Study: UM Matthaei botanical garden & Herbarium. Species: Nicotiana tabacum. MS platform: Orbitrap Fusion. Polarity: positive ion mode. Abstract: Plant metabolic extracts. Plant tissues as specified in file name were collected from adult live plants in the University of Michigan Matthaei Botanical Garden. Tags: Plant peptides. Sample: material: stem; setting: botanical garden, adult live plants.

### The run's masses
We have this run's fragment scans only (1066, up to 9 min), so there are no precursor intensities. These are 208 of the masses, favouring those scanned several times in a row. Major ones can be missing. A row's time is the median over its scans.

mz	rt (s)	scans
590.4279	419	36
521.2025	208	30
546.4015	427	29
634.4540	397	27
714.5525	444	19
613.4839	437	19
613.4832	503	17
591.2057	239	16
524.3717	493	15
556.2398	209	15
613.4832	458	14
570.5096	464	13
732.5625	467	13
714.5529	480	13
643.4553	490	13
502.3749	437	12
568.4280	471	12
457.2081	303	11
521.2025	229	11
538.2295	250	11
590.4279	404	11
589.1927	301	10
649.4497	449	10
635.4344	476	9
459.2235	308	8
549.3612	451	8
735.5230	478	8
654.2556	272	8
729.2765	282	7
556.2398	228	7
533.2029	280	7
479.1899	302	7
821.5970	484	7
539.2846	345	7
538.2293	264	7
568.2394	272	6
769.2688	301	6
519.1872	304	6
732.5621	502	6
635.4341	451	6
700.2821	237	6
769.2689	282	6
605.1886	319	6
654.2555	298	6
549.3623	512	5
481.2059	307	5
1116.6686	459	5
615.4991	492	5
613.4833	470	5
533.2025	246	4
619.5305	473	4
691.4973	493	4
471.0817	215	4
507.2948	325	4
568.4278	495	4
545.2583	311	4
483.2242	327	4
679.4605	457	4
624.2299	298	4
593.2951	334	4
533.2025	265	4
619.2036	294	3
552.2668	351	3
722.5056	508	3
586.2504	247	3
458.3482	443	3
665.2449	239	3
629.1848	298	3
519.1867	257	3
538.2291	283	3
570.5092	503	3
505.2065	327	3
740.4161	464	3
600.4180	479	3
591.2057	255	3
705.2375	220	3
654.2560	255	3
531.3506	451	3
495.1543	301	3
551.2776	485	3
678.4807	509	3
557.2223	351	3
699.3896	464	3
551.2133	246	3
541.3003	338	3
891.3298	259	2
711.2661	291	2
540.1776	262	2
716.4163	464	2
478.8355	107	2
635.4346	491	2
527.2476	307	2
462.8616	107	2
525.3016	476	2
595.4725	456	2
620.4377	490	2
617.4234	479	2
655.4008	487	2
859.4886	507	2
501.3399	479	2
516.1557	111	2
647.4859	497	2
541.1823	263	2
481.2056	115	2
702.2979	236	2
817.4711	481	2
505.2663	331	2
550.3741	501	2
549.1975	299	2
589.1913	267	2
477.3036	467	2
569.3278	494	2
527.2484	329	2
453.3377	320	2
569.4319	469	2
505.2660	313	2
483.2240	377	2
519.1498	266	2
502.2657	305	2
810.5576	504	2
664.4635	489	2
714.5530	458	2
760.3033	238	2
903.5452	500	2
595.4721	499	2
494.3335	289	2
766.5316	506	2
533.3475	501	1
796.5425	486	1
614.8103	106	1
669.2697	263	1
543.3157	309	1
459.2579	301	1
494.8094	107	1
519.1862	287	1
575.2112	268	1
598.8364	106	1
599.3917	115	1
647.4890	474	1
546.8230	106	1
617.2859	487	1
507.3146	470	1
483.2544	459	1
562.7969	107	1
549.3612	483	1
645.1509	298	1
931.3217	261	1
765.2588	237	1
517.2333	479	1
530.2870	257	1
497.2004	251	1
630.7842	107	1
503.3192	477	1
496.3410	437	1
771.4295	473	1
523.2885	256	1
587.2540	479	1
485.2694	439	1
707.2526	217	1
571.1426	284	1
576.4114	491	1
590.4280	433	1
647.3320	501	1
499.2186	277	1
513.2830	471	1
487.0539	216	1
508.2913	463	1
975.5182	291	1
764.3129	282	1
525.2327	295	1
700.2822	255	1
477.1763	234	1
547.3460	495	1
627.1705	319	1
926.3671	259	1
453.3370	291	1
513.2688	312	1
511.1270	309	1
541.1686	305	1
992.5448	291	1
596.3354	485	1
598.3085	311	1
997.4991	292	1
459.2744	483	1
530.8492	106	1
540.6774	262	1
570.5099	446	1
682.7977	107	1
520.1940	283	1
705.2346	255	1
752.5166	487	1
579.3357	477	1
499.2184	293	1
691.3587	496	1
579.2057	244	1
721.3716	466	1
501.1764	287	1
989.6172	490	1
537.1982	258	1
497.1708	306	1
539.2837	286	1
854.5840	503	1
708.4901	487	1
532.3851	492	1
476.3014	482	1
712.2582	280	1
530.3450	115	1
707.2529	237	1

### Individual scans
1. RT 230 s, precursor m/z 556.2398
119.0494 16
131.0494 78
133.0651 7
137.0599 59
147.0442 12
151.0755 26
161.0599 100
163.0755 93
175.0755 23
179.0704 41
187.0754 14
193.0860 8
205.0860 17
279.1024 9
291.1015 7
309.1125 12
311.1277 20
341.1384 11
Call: [M+NH4]+ of C26H34O12; a weak lead is COc1cc(C(OC2OC(CO)C(O)C(O)C2O)C(CO)Oc2ccc(C=CCO)cc2OC)ccc1O or something close to it.
Annotated peaks: 291.1015: C19H15O3+ | 279.1024: C18H15O3+ | 205.0860: C12H13O3+ | 193.0860: C11H13O3+ | 187.0754: C12H11O2+ | 179.0704: C10H11O3+ | 175.0755: C11H11O2+ | 163.0755: C10H11O2+ | 161.0599: C10H9O2+ | 151.0755: C9H11O2+ | 147.0442: C9H7O2+ | 137.0599: C8H9O2+ | 133.0651: C9H9O+ | 131.0494: C9H7O+ | 119.0494: C8H7O+

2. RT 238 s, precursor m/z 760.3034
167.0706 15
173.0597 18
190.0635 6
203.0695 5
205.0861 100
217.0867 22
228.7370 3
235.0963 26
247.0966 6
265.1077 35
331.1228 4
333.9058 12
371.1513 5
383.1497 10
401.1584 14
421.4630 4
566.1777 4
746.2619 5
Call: Neutral formula C34H46O18 ([M+NH4]+); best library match Eleutheroside E, SMILES OC1C(O)C(CO)OC(Oc2c(OC)cc(C3OCC4C(c5cc(OC)c(OC6OC(CO)C(O)C(O)C6O)c(OC)c5)OCC34)cc2OC)C1O. Regioisomers cannot be ruled out by MS2.
Annotated peaks: 401.1584: C22H25O7+ | 383.1497: C22H23O6+ | 371.1513: C21H23O6+ | 331.1228: C11H23O11+ | 265.1077: C14H17O5+ | 247.0966: C14H15O4+ | 235.0963: C13H15O4+ | 217.0867: C13H13O3+ | 205.0861: C12H13O3+ | 173.0597: C11H9O2+ | 167.0706: C9H11O3+

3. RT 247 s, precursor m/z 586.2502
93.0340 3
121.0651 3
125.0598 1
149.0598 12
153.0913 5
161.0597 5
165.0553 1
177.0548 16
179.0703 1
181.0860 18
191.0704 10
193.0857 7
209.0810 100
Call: [M+NH4]+ of C27H36O13; a weak lead is Citrusin B, COc1cc(C(O)C(CO)Oc2c(OC)cc(C=CCO)cc2OC)ccc1OC1OC(CO)C(O)C(O)C1O or something close to it.
Annotated peaks: 209.0810: C11H13O4+ | 193.0857: C11H13O3+ | 191.0704: C11H11O3+ | 181.0860: C10H13O3+ | 177.0548: C10H9O3+ | 161.0597: C10H9O2+ | 153.0913: C9H13O2+ | 149.0598: C9H9O2+
Chance of each structure for C27H36O13 [M+NH4]+: Citrusin B, COc1cc(C(O)C(CO)Oc2c(OC)cc(C=CCO)cc2OC)ccc1OC1OC(CO)C(O)C(O)C1O (0.30) | Guaiacylglycerol beta-sinapyl ether 7-O-glucoside, COc1cc(C(OC2OC(CO)C(O)C(O)C2O)C(CO)Oc2c(OC)cc(C=CCO)cc2OC)ccc1O (0.11) | COc1cc(C(O)C(CO)Oc2c(OC)cc(C=CCOC3OC(CO)C(O)C(O)C3O)cc2OC)ccc1O (0.03) | something else (0.56)

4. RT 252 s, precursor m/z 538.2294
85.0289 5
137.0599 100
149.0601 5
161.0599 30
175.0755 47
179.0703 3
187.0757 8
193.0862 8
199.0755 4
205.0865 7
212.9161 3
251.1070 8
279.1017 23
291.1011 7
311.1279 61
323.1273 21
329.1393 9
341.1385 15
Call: [M+NH4]+ of C26H32O11. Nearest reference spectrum Dehydrodiconiferyl alcohol 4-O-beta-D-glucopyranoside, O1c2c(OC)cc(C=CCO)cc2C(CO)C1c1ccc(OC2OC(CO)C(O)C(O)C2O)c(OC)c1; the fit is partial, so an isomer is as likely. Belongs to Phenylpropanoids and polyketides / 2-arylbenzofuran flavonoids.
Annotated peaks: 341.1385: C20H21O5+ | 329.1393: C19H21O5+ | 311.1279: C19H19O4+ | 291.1011: C19H15O3+ | 279.1017: C18H15O3+ | 251.1070: C17H15O2+ | 205.0865: C12H13O3+ | 199.0755: C13H11O2+ | 193.0862: C11H13O3+ | 187.0757: C12H11O2+ | 175.0755: C11H11O2+ | 161.0599: C10H9O2+ | 149.0601: C9H9O2+ | 137.0599: C8H9O2+ | 85.0289: C4H5O2+

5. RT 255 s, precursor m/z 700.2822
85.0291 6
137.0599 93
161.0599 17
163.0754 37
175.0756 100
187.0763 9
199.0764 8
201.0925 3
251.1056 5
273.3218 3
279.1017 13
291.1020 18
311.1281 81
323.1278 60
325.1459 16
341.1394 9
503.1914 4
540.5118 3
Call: [M+NH4]+ of C32H42O16; a weak lead is COc1cc(C2Oc3c(OC)cc(C=CCOC4OC(CO)C(O)C(O)C4O)cc3C2CO)ccc1OC1OC(CO)C(O)C(O)C1O or something close to it. Class: 2-arylbenzofuran flavonoids.
Annotated peaks: 503.1914: C26H31O10+ | 341.1394: C20H21O5+ | 325.1459: C23H19NO+• | 323.1278: C20H19O4+ | 311.1281: C19H19O4+ | 291.1020: C19H15O3+ | 279.1017: C18H15O3+ | 199.0764: C13H11O2+ | 187.0763: C12H11O2+ | 175.0756: C11H11O2+ | 163.0754: C10H11O2+ | 161.0599: C10H9O2+ | 137.0599: C8H9O2+ | 85.0291: C4H5O2+

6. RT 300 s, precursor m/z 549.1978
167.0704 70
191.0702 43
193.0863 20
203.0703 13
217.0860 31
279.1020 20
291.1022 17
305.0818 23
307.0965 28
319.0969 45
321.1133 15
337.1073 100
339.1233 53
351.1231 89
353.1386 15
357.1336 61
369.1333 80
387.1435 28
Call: [M+H]+ of C27H32O12; a weak lead is COc1cc(C2Oc3c(OC)cc(C=CC=O)cc3C2COC2OC(CO)C(O)C(O)C2O)cc(OC)c1O or something close to it. Class: 2-arylbenzofuran flavonoids.
Annotated peaks: 387.1435: C21H23O7+ | 369.1333: C21H21O6+ | 357.1336: C20H21O6+ | 353.1386: C21H21O5+ | 351.1231: C21H19O5+ | 339.1233: C20H19O5+ | 337.1073: C20H17O5+ | 321.1133: C20H17O4+ | 307.0965: C19H15O4+ | 291.1022: C19H15O3+ | 279.1020: C18H15O3+ | 217.0860: C13H13O3+ | 203.0703: C12H11O3+ | 193.0863: C11H13O3+ | 191.0702: C11H11O3+ | 167.0704: C9H11O3+
Chance of each structure for C27H32O12 [M+H]+: COc1cc(C2Oc3c(OC)cc(C=CC=O)cc3C2COC2OC(CO)C(O)C(O)C2O)cc(OC)c1O (0.27) | something else (0.73)

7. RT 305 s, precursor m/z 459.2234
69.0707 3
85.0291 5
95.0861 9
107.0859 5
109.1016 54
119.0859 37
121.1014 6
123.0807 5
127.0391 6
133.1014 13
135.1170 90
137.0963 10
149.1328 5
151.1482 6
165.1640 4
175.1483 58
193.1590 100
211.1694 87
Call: [M+H]+ of C22H34O10; a weak lead is CC1=CC(=O)CC(C)(C)C1CCC(C)OC1OC(COC(=O)CC(=O)O)C(O)C(O)C1O or something close to it.
Annotated peaks: 211.1694: C13H23O2+ | 193.1590: C13H21O+ | 175.1483: C13H19+ | 151.1482: C11H19+ | 149.1328: C11H17+ | 137.0963: C9H13O+ | 135.1170: C10H15+ | 133.1014: C10H13+ | 127.0391: C6H7O3+ | 123.0807: C8H11O+ | 121.1014: C9H13+ | 119.0859: C9H11+ | 109.1016: C8H13+ | 107.0859: C8H11+ | 95.0861: C7H11+ | 85.0291: C4H5O2+

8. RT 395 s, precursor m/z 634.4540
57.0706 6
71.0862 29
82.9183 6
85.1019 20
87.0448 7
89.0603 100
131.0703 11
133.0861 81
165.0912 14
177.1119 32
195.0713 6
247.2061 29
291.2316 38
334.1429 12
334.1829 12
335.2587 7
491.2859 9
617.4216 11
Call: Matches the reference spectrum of Nonoxynol-9. Formula C33H60O10, ion [M+NH4]+, structure CCCCCCCCCc1ccc(OCCOCCOCCOCCOCCOCCOCCOCCOCCO)cc1. Stereochemistry is not determined.
Annotated peaks: 491.2859: C24H43O10+ from *c1ccc(OCCOCCOCCOCCOCCOCCOCCOCCOCCO)cc1 | 335.2587: C21H35O3+ from *CCOCCOCCOc1ccc(CCCCCCCCC)cc1 | 291.2316: C19H31O2+ from *CCOCCOc1ccc(CCCCCCCCC)cc1 | 247.2061: C17H27O+ from *CCOc1ccc(CCCCCCCCC)cc1 | 177.1119: C8H17O4+ from *CCOCCOCCOCCO | 165.0912: C10H13O2+ | 133.0861: C6H13O3+ from *CCOCCOCCO | 131.0703: C6H11O3+ | 89.0603: C4H9O2+ from *CCOCCO | 87.0448: C4H7O2+ | 85.1019: C6H13+ from *CCCCCC | 71.0862: C5H11+ from *CCCCC | 57.0706: C4H9+ from *CCCC

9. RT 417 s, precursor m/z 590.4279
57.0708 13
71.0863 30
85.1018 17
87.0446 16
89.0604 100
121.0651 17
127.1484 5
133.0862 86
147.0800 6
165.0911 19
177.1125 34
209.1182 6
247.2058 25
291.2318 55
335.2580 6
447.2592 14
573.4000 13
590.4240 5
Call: [M+NH4]+ of C31H56O9; a weak lead is CCCCCCCCCc1ccc(OCCOCCOCCOCCOCCOCCOCCOCCO)cc1 or something close to it.
Annotated peaks: 590.4240: C31H60NO9+ precursor | 573.4000: C31H57O9+ | 447.2592: C22H39O9+ | 291.2318: C19H31O2+ | 247.2058: C17H27O+ | 209.1182: C12H17O3+ | 165.0911: C10H13O2+ | 147.0800: C10H11O+ | 127.1484: C9H19+ | 121.0651: C8H9O+ | 87.0446: C4H7O2+ | 85.1018: C6H13+ | 71.0863: C5H11+ | 57.0708: C4H9+
Chance of each structure for C31H56O9 [M+NH4]+: CCCCCCCCCc1ccc(OCCOCCOCCOCCOCCOCCOCCOCCO)cc1 (0.42) | CCCCCCC(C)(C)c1ccc(OCCOCCOCCOCCOCCOCCOCCOCCO)cc1 (0.07) | CCC(C)CCC(CC)c1ccc(OCCOCCOCCOCCOCCOCCOCCOCCO)cc1 (0.03) | something else (0.48)

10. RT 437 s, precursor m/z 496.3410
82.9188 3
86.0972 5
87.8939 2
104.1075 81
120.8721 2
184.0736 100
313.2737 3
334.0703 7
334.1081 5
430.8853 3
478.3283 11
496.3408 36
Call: [M+H]+ of LPC 16:0, C24H50NO7P (rule-based lipid annotation).
Annotated peaks: 496.3408: C24H51NO7P+ precursor | 478.3283: C24H49NO6P+ | 184.0736: C5H15NO4P+ | 104.1075: C5H14NO+ | 86.0972: C5H12N+

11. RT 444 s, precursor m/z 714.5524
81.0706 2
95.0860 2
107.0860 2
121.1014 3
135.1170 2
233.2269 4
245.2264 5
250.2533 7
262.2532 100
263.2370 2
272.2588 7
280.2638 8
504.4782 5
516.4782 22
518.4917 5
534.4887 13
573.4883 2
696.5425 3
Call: A weak lead: HexCer 34:2;O3, C40H75NO9, [M+H]+.
Annotated peaks: 534.4887: C34H64NO3+ | 518.4917: C34H64NO2+ | 516.4782: C34H62NO2+ | 504.4782: C33H62NO2+ | 280.2638: C18H34NO+ | 272.2588: C16H34NO2+ | 262.2532: C18H32N+ | 250.2533: C17H32N+ | 245.2264: C18H29+

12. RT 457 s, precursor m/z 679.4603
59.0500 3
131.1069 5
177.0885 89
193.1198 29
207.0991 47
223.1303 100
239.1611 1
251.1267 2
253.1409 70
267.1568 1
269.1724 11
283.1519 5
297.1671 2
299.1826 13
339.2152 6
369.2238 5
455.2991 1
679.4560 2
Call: Likely PPG (11), CC(O)COC(C)COC(C)COC(C)COC(C)COC(C)COC(C)COC(C)COC(C)COC(C)COC(C)CO (C33H68O12, [M+Na]+). Class: Organooxygen compounds. This ion alone may not settle the call.
Annotated peaks: 679.4560: C33H68NaO12+ precursor | 299.1826: C14H28NaO5+ | 269.1724: C13H26NaO4+ | 131.1069: C7H15O2+

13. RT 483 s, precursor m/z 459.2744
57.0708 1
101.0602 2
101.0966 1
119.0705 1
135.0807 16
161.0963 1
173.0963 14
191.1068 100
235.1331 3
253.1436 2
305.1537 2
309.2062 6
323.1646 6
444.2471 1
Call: Likely CCCCOCCOCC(O)COc1ccc(C(C)(C)c2ccc(OCC3CO3)cc2)cc1 (C27H38O6, [M+H]+). Class: Benzene and substituted derivatives.
Annotated peaks: 309.2062: C18H29O4+ from *C(C)(C)c1ccc(OCC(O)COCCOCCCC)cc1 | 191.1068: C12H15O2+ from *C(C)(C)c1ccc(OCC2CO2)cc1 | 173.0963: C12H13O+ | 135.0807: C9H11O+
Chance of each structure for C27H38O6 [M+H]+: CCCCOCCOCC(O)COc1ccc(C(C)(C)c2ccc(OCC3CO3)cc2)cc1 (0.71) | something else (0.29)

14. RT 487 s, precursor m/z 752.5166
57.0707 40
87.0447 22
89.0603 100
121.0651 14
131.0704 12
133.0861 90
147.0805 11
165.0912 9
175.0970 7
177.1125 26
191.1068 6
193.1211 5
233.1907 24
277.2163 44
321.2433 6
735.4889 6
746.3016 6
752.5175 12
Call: Likely CC(C)(C)CC(C)(C)c1ccc(OCCOCCOCCOCCOCCOCCOCCOCCOCCOCCOCCOCCO)cc1 (C38H70O13, [M+NH4]+). Class: Benzene and substituted derivatives.
Annotated peaks: 752.5175: C38H74NO13+ precursor | 735.4889: C38H71O13+ | 321.2433: C20H33O3+ from *CCOCCOCCOc1ccc(C(C)(C)CC(C)(C)C)cc1 | 277.2163: C18H29O2+ from *CCOCCOc1ccc(C(C)(C)CC(C)(C)C)cc1 | 233.1907: C16H25O+ from *CCOc1ccc(C(C)(C)CC(C)(C)C)cc1 | 191.1068: C12H15O2+ | 177.1125: C8H17O4+ from *CCOCCOCCOCCO | 175.0970: C8H15O4+ | 165.0912: C10H13O2+ | 147.0805: C10H11O+ | 133.0861: C6H13O3+ from *CCOCCOCCO | 131.0704: C6H11O3+ | 121.0651: C8H9O+ | 89.0603: C4H9O2+ from *CCOCCO | 87.0447: C4H7O2+ | 57.0707: C4H9+ from *C(C)(C)C
Chance of each structure for C38H70O13 [M+NH4]+: CC(C)(C)CC(C)(C)c1ccc(OCCOCCOCCOCCOCCOCCOCCOCCOCCOCCOCCOCCO)cc1 (0.74) | CCCCCCCCc1ccc(OCCOCCOCCOCCOCCOCCOCCOCCOCCOCCOCCOCCO)cc1 (0.04) | something else (0.22)

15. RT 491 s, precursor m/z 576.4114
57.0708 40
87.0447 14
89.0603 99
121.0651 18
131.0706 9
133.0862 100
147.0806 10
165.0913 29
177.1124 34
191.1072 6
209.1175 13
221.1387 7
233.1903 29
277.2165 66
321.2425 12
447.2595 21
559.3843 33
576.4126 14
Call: [M+NH4]+ of C30H54O9; best candidate, uncertain: Anapoe-X-114, CC(C)(C)CC(C)(C)c1ccc(OCCOCCOCCOCCOCCOCCOCCOCCO)cc1.
Annotated peaks: 576.4126: C30H58NO9+ precursor | 559.3843: C30H55O9+ | 447.2595: C22H39O9+ | 277.2165: C18H29O2+ | 233.1903: C16H25O+ | 221.1387: C10H21O5+ | 209.1175: C12H17O3+ | 191.1072: C12H15O2+ | 177.1124: C8H17O4+ | 165.0913: C10H13O2+ | 147.0806: C10H11O+ | 133.0862: C6H13O3+ | 131.0706: C6H11O3+ | 121.0651: C8H9O+ | 89.0603: C4H9O2+ | 87.0447: C4H7O2+ | 57.0708: C4H9+
Chance of each structure for C30H54O9 [M+NH4]+: Anapoe-X-114, CC(C)(C)CC(C)(C)c1ccc(OCCOCCOCCOCCOCCOCCOCCOCCO)cc1 (0.54) | CCCCCCCCc1ccc(OCCOCCOCCOCCOCCOCCOCCOCCO)cc1 (0.11) | something else (0.35)

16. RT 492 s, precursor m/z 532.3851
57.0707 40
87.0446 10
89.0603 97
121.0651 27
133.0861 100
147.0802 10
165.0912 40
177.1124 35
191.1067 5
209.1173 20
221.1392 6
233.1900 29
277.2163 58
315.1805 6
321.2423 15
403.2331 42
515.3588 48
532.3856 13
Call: Likely CC(C)(C)CC(C)(C)c1ccc(OCCOCCOCCOCCOCCOCCOCCO)cc1 (C28H50O8, [M+NH4]+). Class: Benzene and substituted derivatives.
Annotated peaks: 532.3856: C28H54NO8+ precursor | 515.3588: C28H51O8+ | 403.2331: C20H35O8+ from *c1ccc(OCCOCCOCCOCCOCCOCCOCCO)cc1 | 315.1805: C16H27O6+ | 277.2163: C18H29O2+ from *CCOCCOc1ccc(C(C)(C)CC(C)(C)C)cc1 | 233.1900: C16H25O+ from *CCOc1ccc(C(C)(C)CC(C)(C)C)cc1 | 209.1173: C12H17O3+ | 191.1067: C12H15O2+ | 165.0912: C10H13O2+ | 147.0802: C10H11O+ | 121.0651: C8H9O+ | 87.0446: C4H7O2+ | 57.0707: C4H9+ from *C(C)(C)C
Chance of each structure for C28H50O8 [M+NH4]+: CC(C)(C)CC(C)(C)c1ccc(OCCOCCOCCOCCOCCOCCOCCO)cc1 (0.79) | something else (0.21)

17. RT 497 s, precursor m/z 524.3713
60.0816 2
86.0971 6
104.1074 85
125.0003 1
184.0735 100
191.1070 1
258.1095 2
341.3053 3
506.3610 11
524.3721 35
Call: lysophosphatidylcholine; LPC 18:0; C26H54NO7P; [M+H]+. Branching and the place of the chain on the backbone are not determined.
Annotated peaks: 524.3721: C26H55NO7P+ precursor | 506.3610: C26H53NO6P+ | 184.0735: C5H15NO4P+ | 104.1074: C5H14NO+ | 86.0971: C5H12N+

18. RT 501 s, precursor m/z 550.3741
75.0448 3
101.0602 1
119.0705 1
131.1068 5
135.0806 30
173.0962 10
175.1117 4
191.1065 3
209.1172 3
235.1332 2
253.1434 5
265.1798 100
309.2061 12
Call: [M+NH4]+ of C31H48O7; best candidate, uncertain: CCCCOCCOCC(O)COc1ccc(C(C)(C)c2ccc(OCC(O)COCCCC)cc2)cc1.
Annotated peaks: 309.2061: C18H29O4+ | 265.1798: C16H25O3+ | 253.1434: C14H21O4+ | 173.0962: C12H13O+ | 135.0806: C9H11O+ | 131.1068: C7H15O2+
Chance of each structure for C31H48O7 [M+NH4]+: CCCCOCCOCC(O)COc1ccc(C(C)(C)c2ccc(OCC(O)COCCCC)cc2)cc1 (0.65) | CC(C)COCCOCC(O)COc1ccc(C(C)(C)c2ccc(OCC(O)COCC(C)C)cc2)cc1 (in silico) (0.03) | something else (0.32)

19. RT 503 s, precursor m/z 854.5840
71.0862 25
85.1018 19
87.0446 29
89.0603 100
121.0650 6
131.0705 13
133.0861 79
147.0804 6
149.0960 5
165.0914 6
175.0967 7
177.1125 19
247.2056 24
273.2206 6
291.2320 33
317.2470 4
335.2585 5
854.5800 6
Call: [M+NH4]+ of C43H80O15; a weak lead is CCCCCCCCCc1ccc(OCCOCCOCCOCCOCCOCCOCCOCCOCCOCCOCCOCCOCCOCCO)cc1 or something close to it.
Annotated peaks: 854.5800: C43H84NO15+ precursor | 335.2585: C21H35O3+ | 291.2320: C19H31O2+ | 273.2206: C19H29O+ | 247.2056: C17H27O+ | 177.1125: C8H17O4+ | 175.0967: C8H15O4+ | 165.0914: C10H13O2+ | 149.0960: C10H13O+ | 147.0804: C10H11O+ | 133.0861: C6H13O3+ | 131.0705: C6H11O3+ | 121.0650: C8H9O+ | 89.0603: C4H9O2+ | 87.0446: C4H7O2+ | 85.1018: C6H13+ | 71.0862: C5H11+
Chance of each structure for C43H80O15 [M+NH4]+: CCCCCCCCCc1ccc(OCCOCCOCCOCCOCCOCCOCCOCCOCCOCCOCCOCCOCCOCCO)cc1 (0.33) | CCC(C)CCC(CC)c1ccc(OCCOCCOCCOCCOCCOCCOCCOCCOCCOCCOCCOCCOCCOCCO)cc1 (0.06) | CCCCCCC(C)(C)c1ccc(OCCOCCOCCOCCOCCOCCOCCOCCOCCOCCOCCOCCOCCOCCO)cc1 (0.04) | something else (0.57)

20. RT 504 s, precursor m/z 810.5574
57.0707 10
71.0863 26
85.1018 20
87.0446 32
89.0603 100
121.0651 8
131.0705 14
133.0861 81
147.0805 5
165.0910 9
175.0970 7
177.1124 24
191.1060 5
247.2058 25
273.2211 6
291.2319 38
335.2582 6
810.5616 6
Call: [M+NH4]+ of C41H76O14; a weak lead is CCCCCCCCCc1ccc(OCCOCCOCCOCCOCCOCCOCCOCCOCCOCCOCCOCCOCCO)cc1 or something close to it.
Annotated peaks: 810.5616: C41H80NO14+ precursor | 335.2582: C21H35O3+ | 291.2319: C19H31O2+ | 273.2211: C19H29O+ | 247.2058: C17H27O+ | 191.1060: C12H15O2+ | 177.1124: C8H17O4+ | 175.0970: C8H15O4+ | 165.0910: C10H13O2+ | 147.0805: C10H11O+ | 133.0861: C6H13O3+ | 131.0705: C6H11O3+ | 121.0651: C8H9O+ | 89.0603: C4H9O2+ | 87.0446: C4H7O2+ | 85.1018: C6H13+ | 71.0863: C5H11+ | 57.0707: C4H9+
Chance of each structure for C41H76O14 [M+NH4]+: CCCCCCCCCc1ccc(OCCOCCOCCOCCOCCOCCOCCOCCOCCOCCOCCOCCOCCO)cc1 (0.23) | CCCCCCC(C)(C)c1ccc(OCCOCCOCCOCCOCCOCCOCCOCCOCCOCCOCCOCCOCCO)cc1 (0.05) | CCC(C)CCC(CC)c1ccc(OCCOCCOCCOCCOCCOCCOCCOCCOCCOCCOCCOCCOCCO)cc1 (0.05) | CCCCCC(C)(CC)c1ccc(OCCOCCOCCOCCOCCOCCOCCOCCOCCOCCOCCOCCOCCO)cc1 (0.03) | something else (0.64)

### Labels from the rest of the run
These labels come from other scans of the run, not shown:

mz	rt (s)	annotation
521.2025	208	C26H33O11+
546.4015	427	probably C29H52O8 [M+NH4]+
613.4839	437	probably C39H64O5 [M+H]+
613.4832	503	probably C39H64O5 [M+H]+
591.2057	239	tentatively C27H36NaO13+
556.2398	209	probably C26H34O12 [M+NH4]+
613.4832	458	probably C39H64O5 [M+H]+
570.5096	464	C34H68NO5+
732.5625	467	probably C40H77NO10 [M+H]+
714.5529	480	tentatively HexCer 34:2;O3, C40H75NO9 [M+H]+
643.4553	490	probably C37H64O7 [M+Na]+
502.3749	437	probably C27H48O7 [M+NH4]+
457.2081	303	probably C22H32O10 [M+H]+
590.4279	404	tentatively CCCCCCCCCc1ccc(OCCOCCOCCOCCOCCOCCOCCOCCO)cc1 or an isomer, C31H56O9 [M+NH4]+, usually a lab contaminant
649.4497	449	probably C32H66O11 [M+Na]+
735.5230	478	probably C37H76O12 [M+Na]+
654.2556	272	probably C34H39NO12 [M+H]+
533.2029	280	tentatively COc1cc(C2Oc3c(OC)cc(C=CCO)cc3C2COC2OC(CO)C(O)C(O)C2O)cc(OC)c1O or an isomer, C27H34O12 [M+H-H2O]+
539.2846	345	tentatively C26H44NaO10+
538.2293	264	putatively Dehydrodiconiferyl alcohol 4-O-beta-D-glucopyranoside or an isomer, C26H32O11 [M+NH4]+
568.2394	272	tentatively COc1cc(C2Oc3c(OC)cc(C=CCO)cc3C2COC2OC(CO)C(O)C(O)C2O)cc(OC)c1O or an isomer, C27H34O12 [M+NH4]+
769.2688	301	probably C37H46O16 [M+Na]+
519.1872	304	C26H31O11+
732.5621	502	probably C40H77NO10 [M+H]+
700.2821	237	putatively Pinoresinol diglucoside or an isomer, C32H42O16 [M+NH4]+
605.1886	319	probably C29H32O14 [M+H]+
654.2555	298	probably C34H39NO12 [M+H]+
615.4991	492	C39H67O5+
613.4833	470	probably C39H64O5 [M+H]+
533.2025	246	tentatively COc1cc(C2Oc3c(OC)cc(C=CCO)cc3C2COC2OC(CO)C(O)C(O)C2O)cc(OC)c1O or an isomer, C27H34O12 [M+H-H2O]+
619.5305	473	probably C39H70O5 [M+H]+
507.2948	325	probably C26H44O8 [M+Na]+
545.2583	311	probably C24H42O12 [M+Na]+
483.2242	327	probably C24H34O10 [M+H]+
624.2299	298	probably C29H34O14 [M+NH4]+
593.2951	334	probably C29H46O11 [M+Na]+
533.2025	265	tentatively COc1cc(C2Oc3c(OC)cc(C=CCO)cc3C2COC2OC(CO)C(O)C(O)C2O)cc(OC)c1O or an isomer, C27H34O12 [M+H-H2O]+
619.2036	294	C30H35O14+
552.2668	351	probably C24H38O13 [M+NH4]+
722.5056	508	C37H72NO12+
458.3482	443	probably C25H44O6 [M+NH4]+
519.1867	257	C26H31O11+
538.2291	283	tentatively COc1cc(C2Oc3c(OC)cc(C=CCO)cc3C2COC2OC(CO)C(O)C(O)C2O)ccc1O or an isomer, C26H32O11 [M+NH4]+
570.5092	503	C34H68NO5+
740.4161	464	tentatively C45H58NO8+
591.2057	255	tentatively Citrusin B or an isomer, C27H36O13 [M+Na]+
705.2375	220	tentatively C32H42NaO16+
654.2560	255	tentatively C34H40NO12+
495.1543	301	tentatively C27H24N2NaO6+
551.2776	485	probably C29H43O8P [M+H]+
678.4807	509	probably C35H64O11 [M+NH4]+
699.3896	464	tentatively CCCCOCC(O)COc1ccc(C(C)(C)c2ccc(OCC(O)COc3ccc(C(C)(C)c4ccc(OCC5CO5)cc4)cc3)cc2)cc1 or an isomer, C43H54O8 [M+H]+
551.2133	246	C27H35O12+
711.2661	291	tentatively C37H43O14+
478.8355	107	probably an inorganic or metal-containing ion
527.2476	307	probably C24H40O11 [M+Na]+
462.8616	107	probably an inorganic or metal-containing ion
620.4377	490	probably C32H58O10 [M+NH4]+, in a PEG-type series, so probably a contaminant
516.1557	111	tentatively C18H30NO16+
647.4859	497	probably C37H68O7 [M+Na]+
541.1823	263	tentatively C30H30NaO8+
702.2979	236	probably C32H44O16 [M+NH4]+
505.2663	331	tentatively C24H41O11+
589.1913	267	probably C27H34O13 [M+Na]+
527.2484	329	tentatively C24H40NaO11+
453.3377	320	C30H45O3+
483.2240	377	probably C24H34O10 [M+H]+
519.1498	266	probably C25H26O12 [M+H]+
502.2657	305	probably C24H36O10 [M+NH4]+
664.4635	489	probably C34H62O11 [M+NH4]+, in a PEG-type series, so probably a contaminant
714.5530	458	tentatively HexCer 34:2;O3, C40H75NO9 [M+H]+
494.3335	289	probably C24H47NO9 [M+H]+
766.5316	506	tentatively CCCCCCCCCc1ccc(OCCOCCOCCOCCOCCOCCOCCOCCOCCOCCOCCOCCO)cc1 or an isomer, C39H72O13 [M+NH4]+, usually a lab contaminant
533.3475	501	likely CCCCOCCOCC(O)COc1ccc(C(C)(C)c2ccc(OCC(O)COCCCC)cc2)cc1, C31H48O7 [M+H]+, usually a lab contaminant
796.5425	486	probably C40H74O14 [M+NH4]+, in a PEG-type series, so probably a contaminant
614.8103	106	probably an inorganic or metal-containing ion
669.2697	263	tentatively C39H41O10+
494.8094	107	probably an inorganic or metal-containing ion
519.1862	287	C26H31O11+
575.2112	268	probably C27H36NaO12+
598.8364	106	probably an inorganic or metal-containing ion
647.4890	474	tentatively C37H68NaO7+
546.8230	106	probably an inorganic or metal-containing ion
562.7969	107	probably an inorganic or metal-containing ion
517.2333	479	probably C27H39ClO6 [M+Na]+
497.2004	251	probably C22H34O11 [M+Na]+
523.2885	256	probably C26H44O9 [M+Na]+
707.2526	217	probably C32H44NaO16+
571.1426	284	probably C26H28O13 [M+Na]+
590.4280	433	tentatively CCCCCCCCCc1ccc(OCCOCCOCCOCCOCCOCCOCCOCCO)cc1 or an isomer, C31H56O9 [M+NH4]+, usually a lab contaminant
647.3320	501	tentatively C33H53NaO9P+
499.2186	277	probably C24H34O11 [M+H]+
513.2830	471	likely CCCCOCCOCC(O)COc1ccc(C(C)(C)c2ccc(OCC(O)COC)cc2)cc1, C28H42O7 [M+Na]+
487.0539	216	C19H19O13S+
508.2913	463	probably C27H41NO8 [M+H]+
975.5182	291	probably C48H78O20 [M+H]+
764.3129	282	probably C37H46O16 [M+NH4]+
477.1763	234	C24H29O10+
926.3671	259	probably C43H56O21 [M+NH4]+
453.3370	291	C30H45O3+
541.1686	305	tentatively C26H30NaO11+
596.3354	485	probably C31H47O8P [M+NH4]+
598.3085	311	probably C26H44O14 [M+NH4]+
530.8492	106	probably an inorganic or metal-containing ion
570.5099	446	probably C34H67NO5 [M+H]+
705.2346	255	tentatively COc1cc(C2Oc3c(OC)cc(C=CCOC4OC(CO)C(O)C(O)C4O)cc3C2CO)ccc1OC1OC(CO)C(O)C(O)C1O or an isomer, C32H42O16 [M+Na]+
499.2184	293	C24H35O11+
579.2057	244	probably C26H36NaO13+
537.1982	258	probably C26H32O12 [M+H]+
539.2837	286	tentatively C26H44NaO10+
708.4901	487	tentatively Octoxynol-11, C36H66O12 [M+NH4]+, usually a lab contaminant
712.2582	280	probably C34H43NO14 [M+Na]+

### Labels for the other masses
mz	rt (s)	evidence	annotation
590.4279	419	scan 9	tentatively CCCCCCCCCc1ccc(OCCOCCOCCOCCOCCOCCOCCOCCO)cc1 or an isomer, C31H56O9 [M+NH4]+, usually a lab contaminant
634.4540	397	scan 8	putatively Nonoxynol-9, C33H60O10 [M+NH4]+, usually a lab contaminant
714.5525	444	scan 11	tentatively HexCer 34:2;O3, C40H75NO9 [M+H]+
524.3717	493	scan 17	LPC 18:0, C26H54NO7P [M+H]+
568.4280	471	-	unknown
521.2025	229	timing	probably [M+H-H2O]+ of the molecule that gives 556.2398 (C26H34O12)
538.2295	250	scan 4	tentatively Dehydrodiconiferyl alcohol 4-O-beta-D-glucopyranoside or an isomer, C26H32O11 [M+NH4]+
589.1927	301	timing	probably [M+H-H2O]+ of the molecule that gives 624.2299 (C29H34O14)
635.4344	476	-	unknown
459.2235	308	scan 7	tentatively CC1=CC(=O)CC(C)(C)C1CCC(C)OC1OC(COC(=O)CC(=O)O)C(O)C(O)C1O or an isomer, C22H34O10 [M+H]+
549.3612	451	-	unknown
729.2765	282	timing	probably [M+H-H2O]+ of the molecule that gives 764.3129 (C37H46O16)
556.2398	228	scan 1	tentatively COc1cc(C(OC2OC(CO)C(O)C(O)C2O)C(CO)Oc2ccc(C=CCO)cc2OC)ccc1O or an isomer, C26H34O12 [M+NH4]+
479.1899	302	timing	probably [M+Na]+ of the molecule that gives 457.2081 (C22H32O10)
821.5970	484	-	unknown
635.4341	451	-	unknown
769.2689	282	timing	probably [M+Na]+ of the molecule that gives 764.3129 (C37H46O16)
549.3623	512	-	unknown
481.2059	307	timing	probably [M+Na]+ of the molecule that gives 459.2235 (C22H34O10)
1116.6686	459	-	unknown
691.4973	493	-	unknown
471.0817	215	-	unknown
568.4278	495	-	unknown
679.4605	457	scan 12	likely PPG (11), C33H68O12 [M+Na]+, usually a lab contaminant
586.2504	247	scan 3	tentatively Citrusin B or an isomer, C27H36O13 [M+NH4]+
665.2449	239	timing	probably [M+H-H2O]+ of the molecule that gives 700.2821 (putatively Pinoresinol diglucoside or an isomer)
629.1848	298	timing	probably [M+Na]+ of the molecule that gives 624.2299 (C29H34O14)
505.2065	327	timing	probably [M+Na]+ of the molecule that gives 483.2242 (C24H34O10)
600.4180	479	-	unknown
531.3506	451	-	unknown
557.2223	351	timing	probably [M+Na]+ of the molecule that gives 552.2668 (C24H38O13)
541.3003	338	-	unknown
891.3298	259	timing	probably [M+H-H2O]+ of the molecule that gives 926.3671 (C43H56O21)
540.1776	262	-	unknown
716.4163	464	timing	probably [M+NH4]+ of the molecule that gives 699.3896 (C43H54O8)
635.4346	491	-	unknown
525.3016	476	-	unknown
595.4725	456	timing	probably [M+H-H2O]+ of the molecule that gives 613.4832 (C39H64O5)
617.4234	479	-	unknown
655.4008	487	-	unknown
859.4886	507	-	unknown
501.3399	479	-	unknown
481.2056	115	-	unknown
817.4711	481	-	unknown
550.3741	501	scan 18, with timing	probably [M+NH4]+ of the molecule that gives 533.3475 (C31H48O7), usually a lab contaminant
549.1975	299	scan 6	tentatively COc1cc(C2Oc3c(OC)cc(C=CC=O)cc3C2COC2OC(CO)C(O)C(O)C2O)cc(OC)c1O or an isomer, C27H32O12 [M+H]+
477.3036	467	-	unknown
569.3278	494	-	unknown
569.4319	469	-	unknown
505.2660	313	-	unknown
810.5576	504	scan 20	tentatively CCCCCCCCCc1ccc(OCCOCCOCCOCCOCCOCCOCCOCCOCCOCCOCCOCCOCCO)cc1 or an isomer, C41H76O14 [M+NH4]+, usually a lab contaminant
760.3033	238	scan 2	putatively Eleutheroside E or an isomer, C34H46O18 [M+NH4]+
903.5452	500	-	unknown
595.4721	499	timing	probably [M+H-H2O]+ of the molecule that gives 613.4832 (C39H64O5)
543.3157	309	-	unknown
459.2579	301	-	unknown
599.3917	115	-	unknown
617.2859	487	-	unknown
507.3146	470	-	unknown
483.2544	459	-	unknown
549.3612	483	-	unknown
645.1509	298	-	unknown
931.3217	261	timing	probably [M+Na]+ of the molecule that gives 926.3671 (C43H56O21)
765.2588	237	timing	probably [M+Na]+ of the molecule that gives 760.3033 (putatively Eleutheroside E or an isomer)
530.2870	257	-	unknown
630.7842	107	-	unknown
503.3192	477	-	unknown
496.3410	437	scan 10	LPC 16:0, C24H50NO7P [M+H]+
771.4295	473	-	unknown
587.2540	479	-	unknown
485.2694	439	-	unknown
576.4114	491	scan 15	tentatively Anapoe-X-114, C30H54O9 [M+NH4]+, usually a lab contaminant
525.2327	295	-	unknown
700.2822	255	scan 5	tentatively COc1cc(C2Oc3c(OC)cc(C=CCOC4OC(CO)C(O)C(O)C4O)cc3C2CO)ccc1OC1OC(CO)C(O)C(O)C1O or an isomer, C32H42O16 [M+NH4]+
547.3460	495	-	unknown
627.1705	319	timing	probably [M+Na]+ of the molecule that gives 605.1886 (C29H32O14)
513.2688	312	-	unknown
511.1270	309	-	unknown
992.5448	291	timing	probably [M+NH4]+ of the molecule that gives 975.5182 (C48H78O20)
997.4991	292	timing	probably [M+Na]+ of the molecule that gives 975.5182 (C48H78O20)
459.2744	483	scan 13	likely CCCCOCCOCC(O)COc1ccc(C(C)(C)c2ccc(OCC3CO3)cc2)cc1, C27H38O6 [M+H]+, usually a lab contaminant
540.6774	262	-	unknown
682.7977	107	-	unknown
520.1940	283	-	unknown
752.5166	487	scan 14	likely CC(C)(C)CC(C)(C)c1ccc(OCCOCCOCCOCCOCCOCCOCCOCCOCCOCCOCCOCCO)cc1, C38H70O13 [M+NH4]+, usually a lab contaminant
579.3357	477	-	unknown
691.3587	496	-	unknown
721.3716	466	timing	probably [M+Na]+ of the molecule that gives 699.3896 (C43H54O8)
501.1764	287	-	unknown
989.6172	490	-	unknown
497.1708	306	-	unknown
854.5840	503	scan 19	tentatively CCCCCCCCCc1ccc(OCCOCCOCCOCCOCCOCCOCCOCCOCCOCCOCCOCCOCCOCCO)cc1 or an isomer, C43H80O15 [M+NH4]+, usually a lab contaminant
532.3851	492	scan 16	likely CC(C)(C)CC(C)(C)c1ccc(OCCOCCOCCOCCOCCOCCOCCO)cc1, C28H50O8 [M+NH4]+, usually a lab contaminant
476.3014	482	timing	probably [M+NH4]+ of the molecule that gives 459.2744 (C27H38O6), usually a lab contaminant
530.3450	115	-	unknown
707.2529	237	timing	probably [M+Na]+ of the molecule that gives 702.2979 (C32H44O16)

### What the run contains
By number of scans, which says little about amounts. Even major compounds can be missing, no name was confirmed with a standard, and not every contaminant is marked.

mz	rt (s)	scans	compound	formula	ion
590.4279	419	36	tentatively CCCCCCCCCc1ccc(OCCOCCOCCOCCOCCOCCOCCOCCO)cc1 or an isomer, usually a lab contaminant	C31H56O9	[M+NH4]+
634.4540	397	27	putatively Nonoxynol-9, usually a lab contaminant	C33H60O10	[M+NH4]+
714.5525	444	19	tentatively HexCer 34:2;O3	C40H75NO9	[M+H]+
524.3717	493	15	LPC 18:0	C26H54NO7P	[M+H]+
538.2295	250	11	tentatively Dehydrodiconiferyl alcohol 4-O-beta-D-glucopyranoside or an isomer	C26H32O11	[M+NH4]+
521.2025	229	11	tentatively COc1cc(C(OC2OC(CO)C(O)C(O)C2O)C(CO)Oc2ccc(C=CCO)cc2OC)ccc1O or an isomer	C26H34O12	probably [M+H-H2O]+
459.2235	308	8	tentatively CC1=CC(=O)CC(C)(C)C1CCC(C)OC1OC(COC(=O)CC(=O)O)C(O)C(O)C1O or an isomer	C22H34O10	[M+H]+
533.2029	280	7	tentatively COc1cc(C2Oc3c(OC)cc(C=CCO)cc3C2COC2OC(CO)C(O)C(O)C2O)cc(OC)c1O or an isomer	C27H34O12	[M+H-H2O]+
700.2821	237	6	putatively Pinoresinol diglucoside or an isomer	C32H42O16	[M+NH4]+
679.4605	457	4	likely PPG (11), usually a lab contaminant	C33H68O12	[M+Na]+
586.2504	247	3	tentatively Citrusin B or an isomer	C27H36O13	[M+NH4]+
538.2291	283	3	tentatively COc1cc(C2Oc3c(OC)cc(C=CCO)cc3C2COC2OC(CO)C(O)C(O)C2O)ccc1O or an isomer	C26H32O11	[M+NH4]+
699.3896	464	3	tentatively CCCCOCC(O)COc1ccc(C(C)(C)c2ccc(OCC(O)COc3ccc(C(C)(C)c4ccc(OCC5CO5)cc4)cc3)cc2)cc1 or an isomer	C43H54O8	[M+H]+
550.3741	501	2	likely CCCCOCCOCC(O)COc1ccc(C(C)(C)c2ccc(OCC(O)COCCCC)cc2)cc1, usually a lab contaminant	C31H48O7	probably [M+NH4]+
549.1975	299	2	tentatively COc1cc(C2Oc3c(OC)cc(C=CC=O)cc3C2COC2OC(CO)C(O)C(O)C2O)cc(OC)c1O or an isomer	C27H32O12	[M+H]+
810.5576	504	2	tentatively CCCCCCCCCc1ccc(OCCOCCOCCOCCOCCOCCOCCOCCOCCOCCOCCOCCOCCO)cc1 or an isomer, usually a lab contaminant	C41H76O14	[M+NH4]+
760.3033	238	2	putatively Eleutheroside E or an isomer	C34H46O18	[M+NH4]+
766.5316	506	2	tentatively CCCCCCCCCc1ccc(OCCOCCOCCOCCOCCOCCOCCOCCOCCOCCOCCOCCO)cc1 or an isomer, usually a lab contaminant	C39H72O13	[M+NH4]+
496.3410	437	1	LPC 16:0	C24H50NO7P	[M+H]+
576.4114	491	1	tentatively Anapoe-X-114, usually a lab contaminant	C30H54O9	[M+NH4]+
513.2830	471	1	likely CCCCOCCOCC(O)COc1ccc(C(C)(C)c2ccc(OCC(O)COC)cc2)cc1	C28H42O7	[M+Na]+
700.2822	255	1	tentatively COc1cc(C2Oc3c(OC)cc(C=CCOC4OC(CO)C(O)C(O)C4O)cc3C2CO)ccc1OC1OC(CO)C(O)C(O)C1O or an isomer	C32H42O16	[M+NH4]+
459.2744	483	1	likely CCCCOCCOCC(O)COc1ccc(C(C)(C)c2ccc(OCC3CO3)cc2)cc1, usually a lab contaminant	C27H38O6	[M+H]+
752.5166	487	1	likely CC(C)(C)CC(C)(C)c1ccc(OCCOCCOCCOCCOCCOCCOCCOCCOCCOCCOCCOCCO)cc1, usually a lab contaminant	C38H70O13	[M+NH4]+
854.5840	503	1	tentatively CCCCCCCCCc1ccc(OCCOCCOCCOCCOCCOCCOCCOCCOCCOCCOCCOCCOCCOCCO)cc1 or an isomer, usually a lab contaminant	C43H80O15	[M+NH4]+
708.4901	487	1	tentatively Octoxynol-11, usually a lab contaminant	C36H66O12	[M+NH4]+
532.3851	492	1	likely CC(C)(C)CC(C)(C)c1ccc(OCCOCCOCCOCCOCCOCCOCCO)cc1, usually a lab contaminant	C28H50O8	[M+NH4]+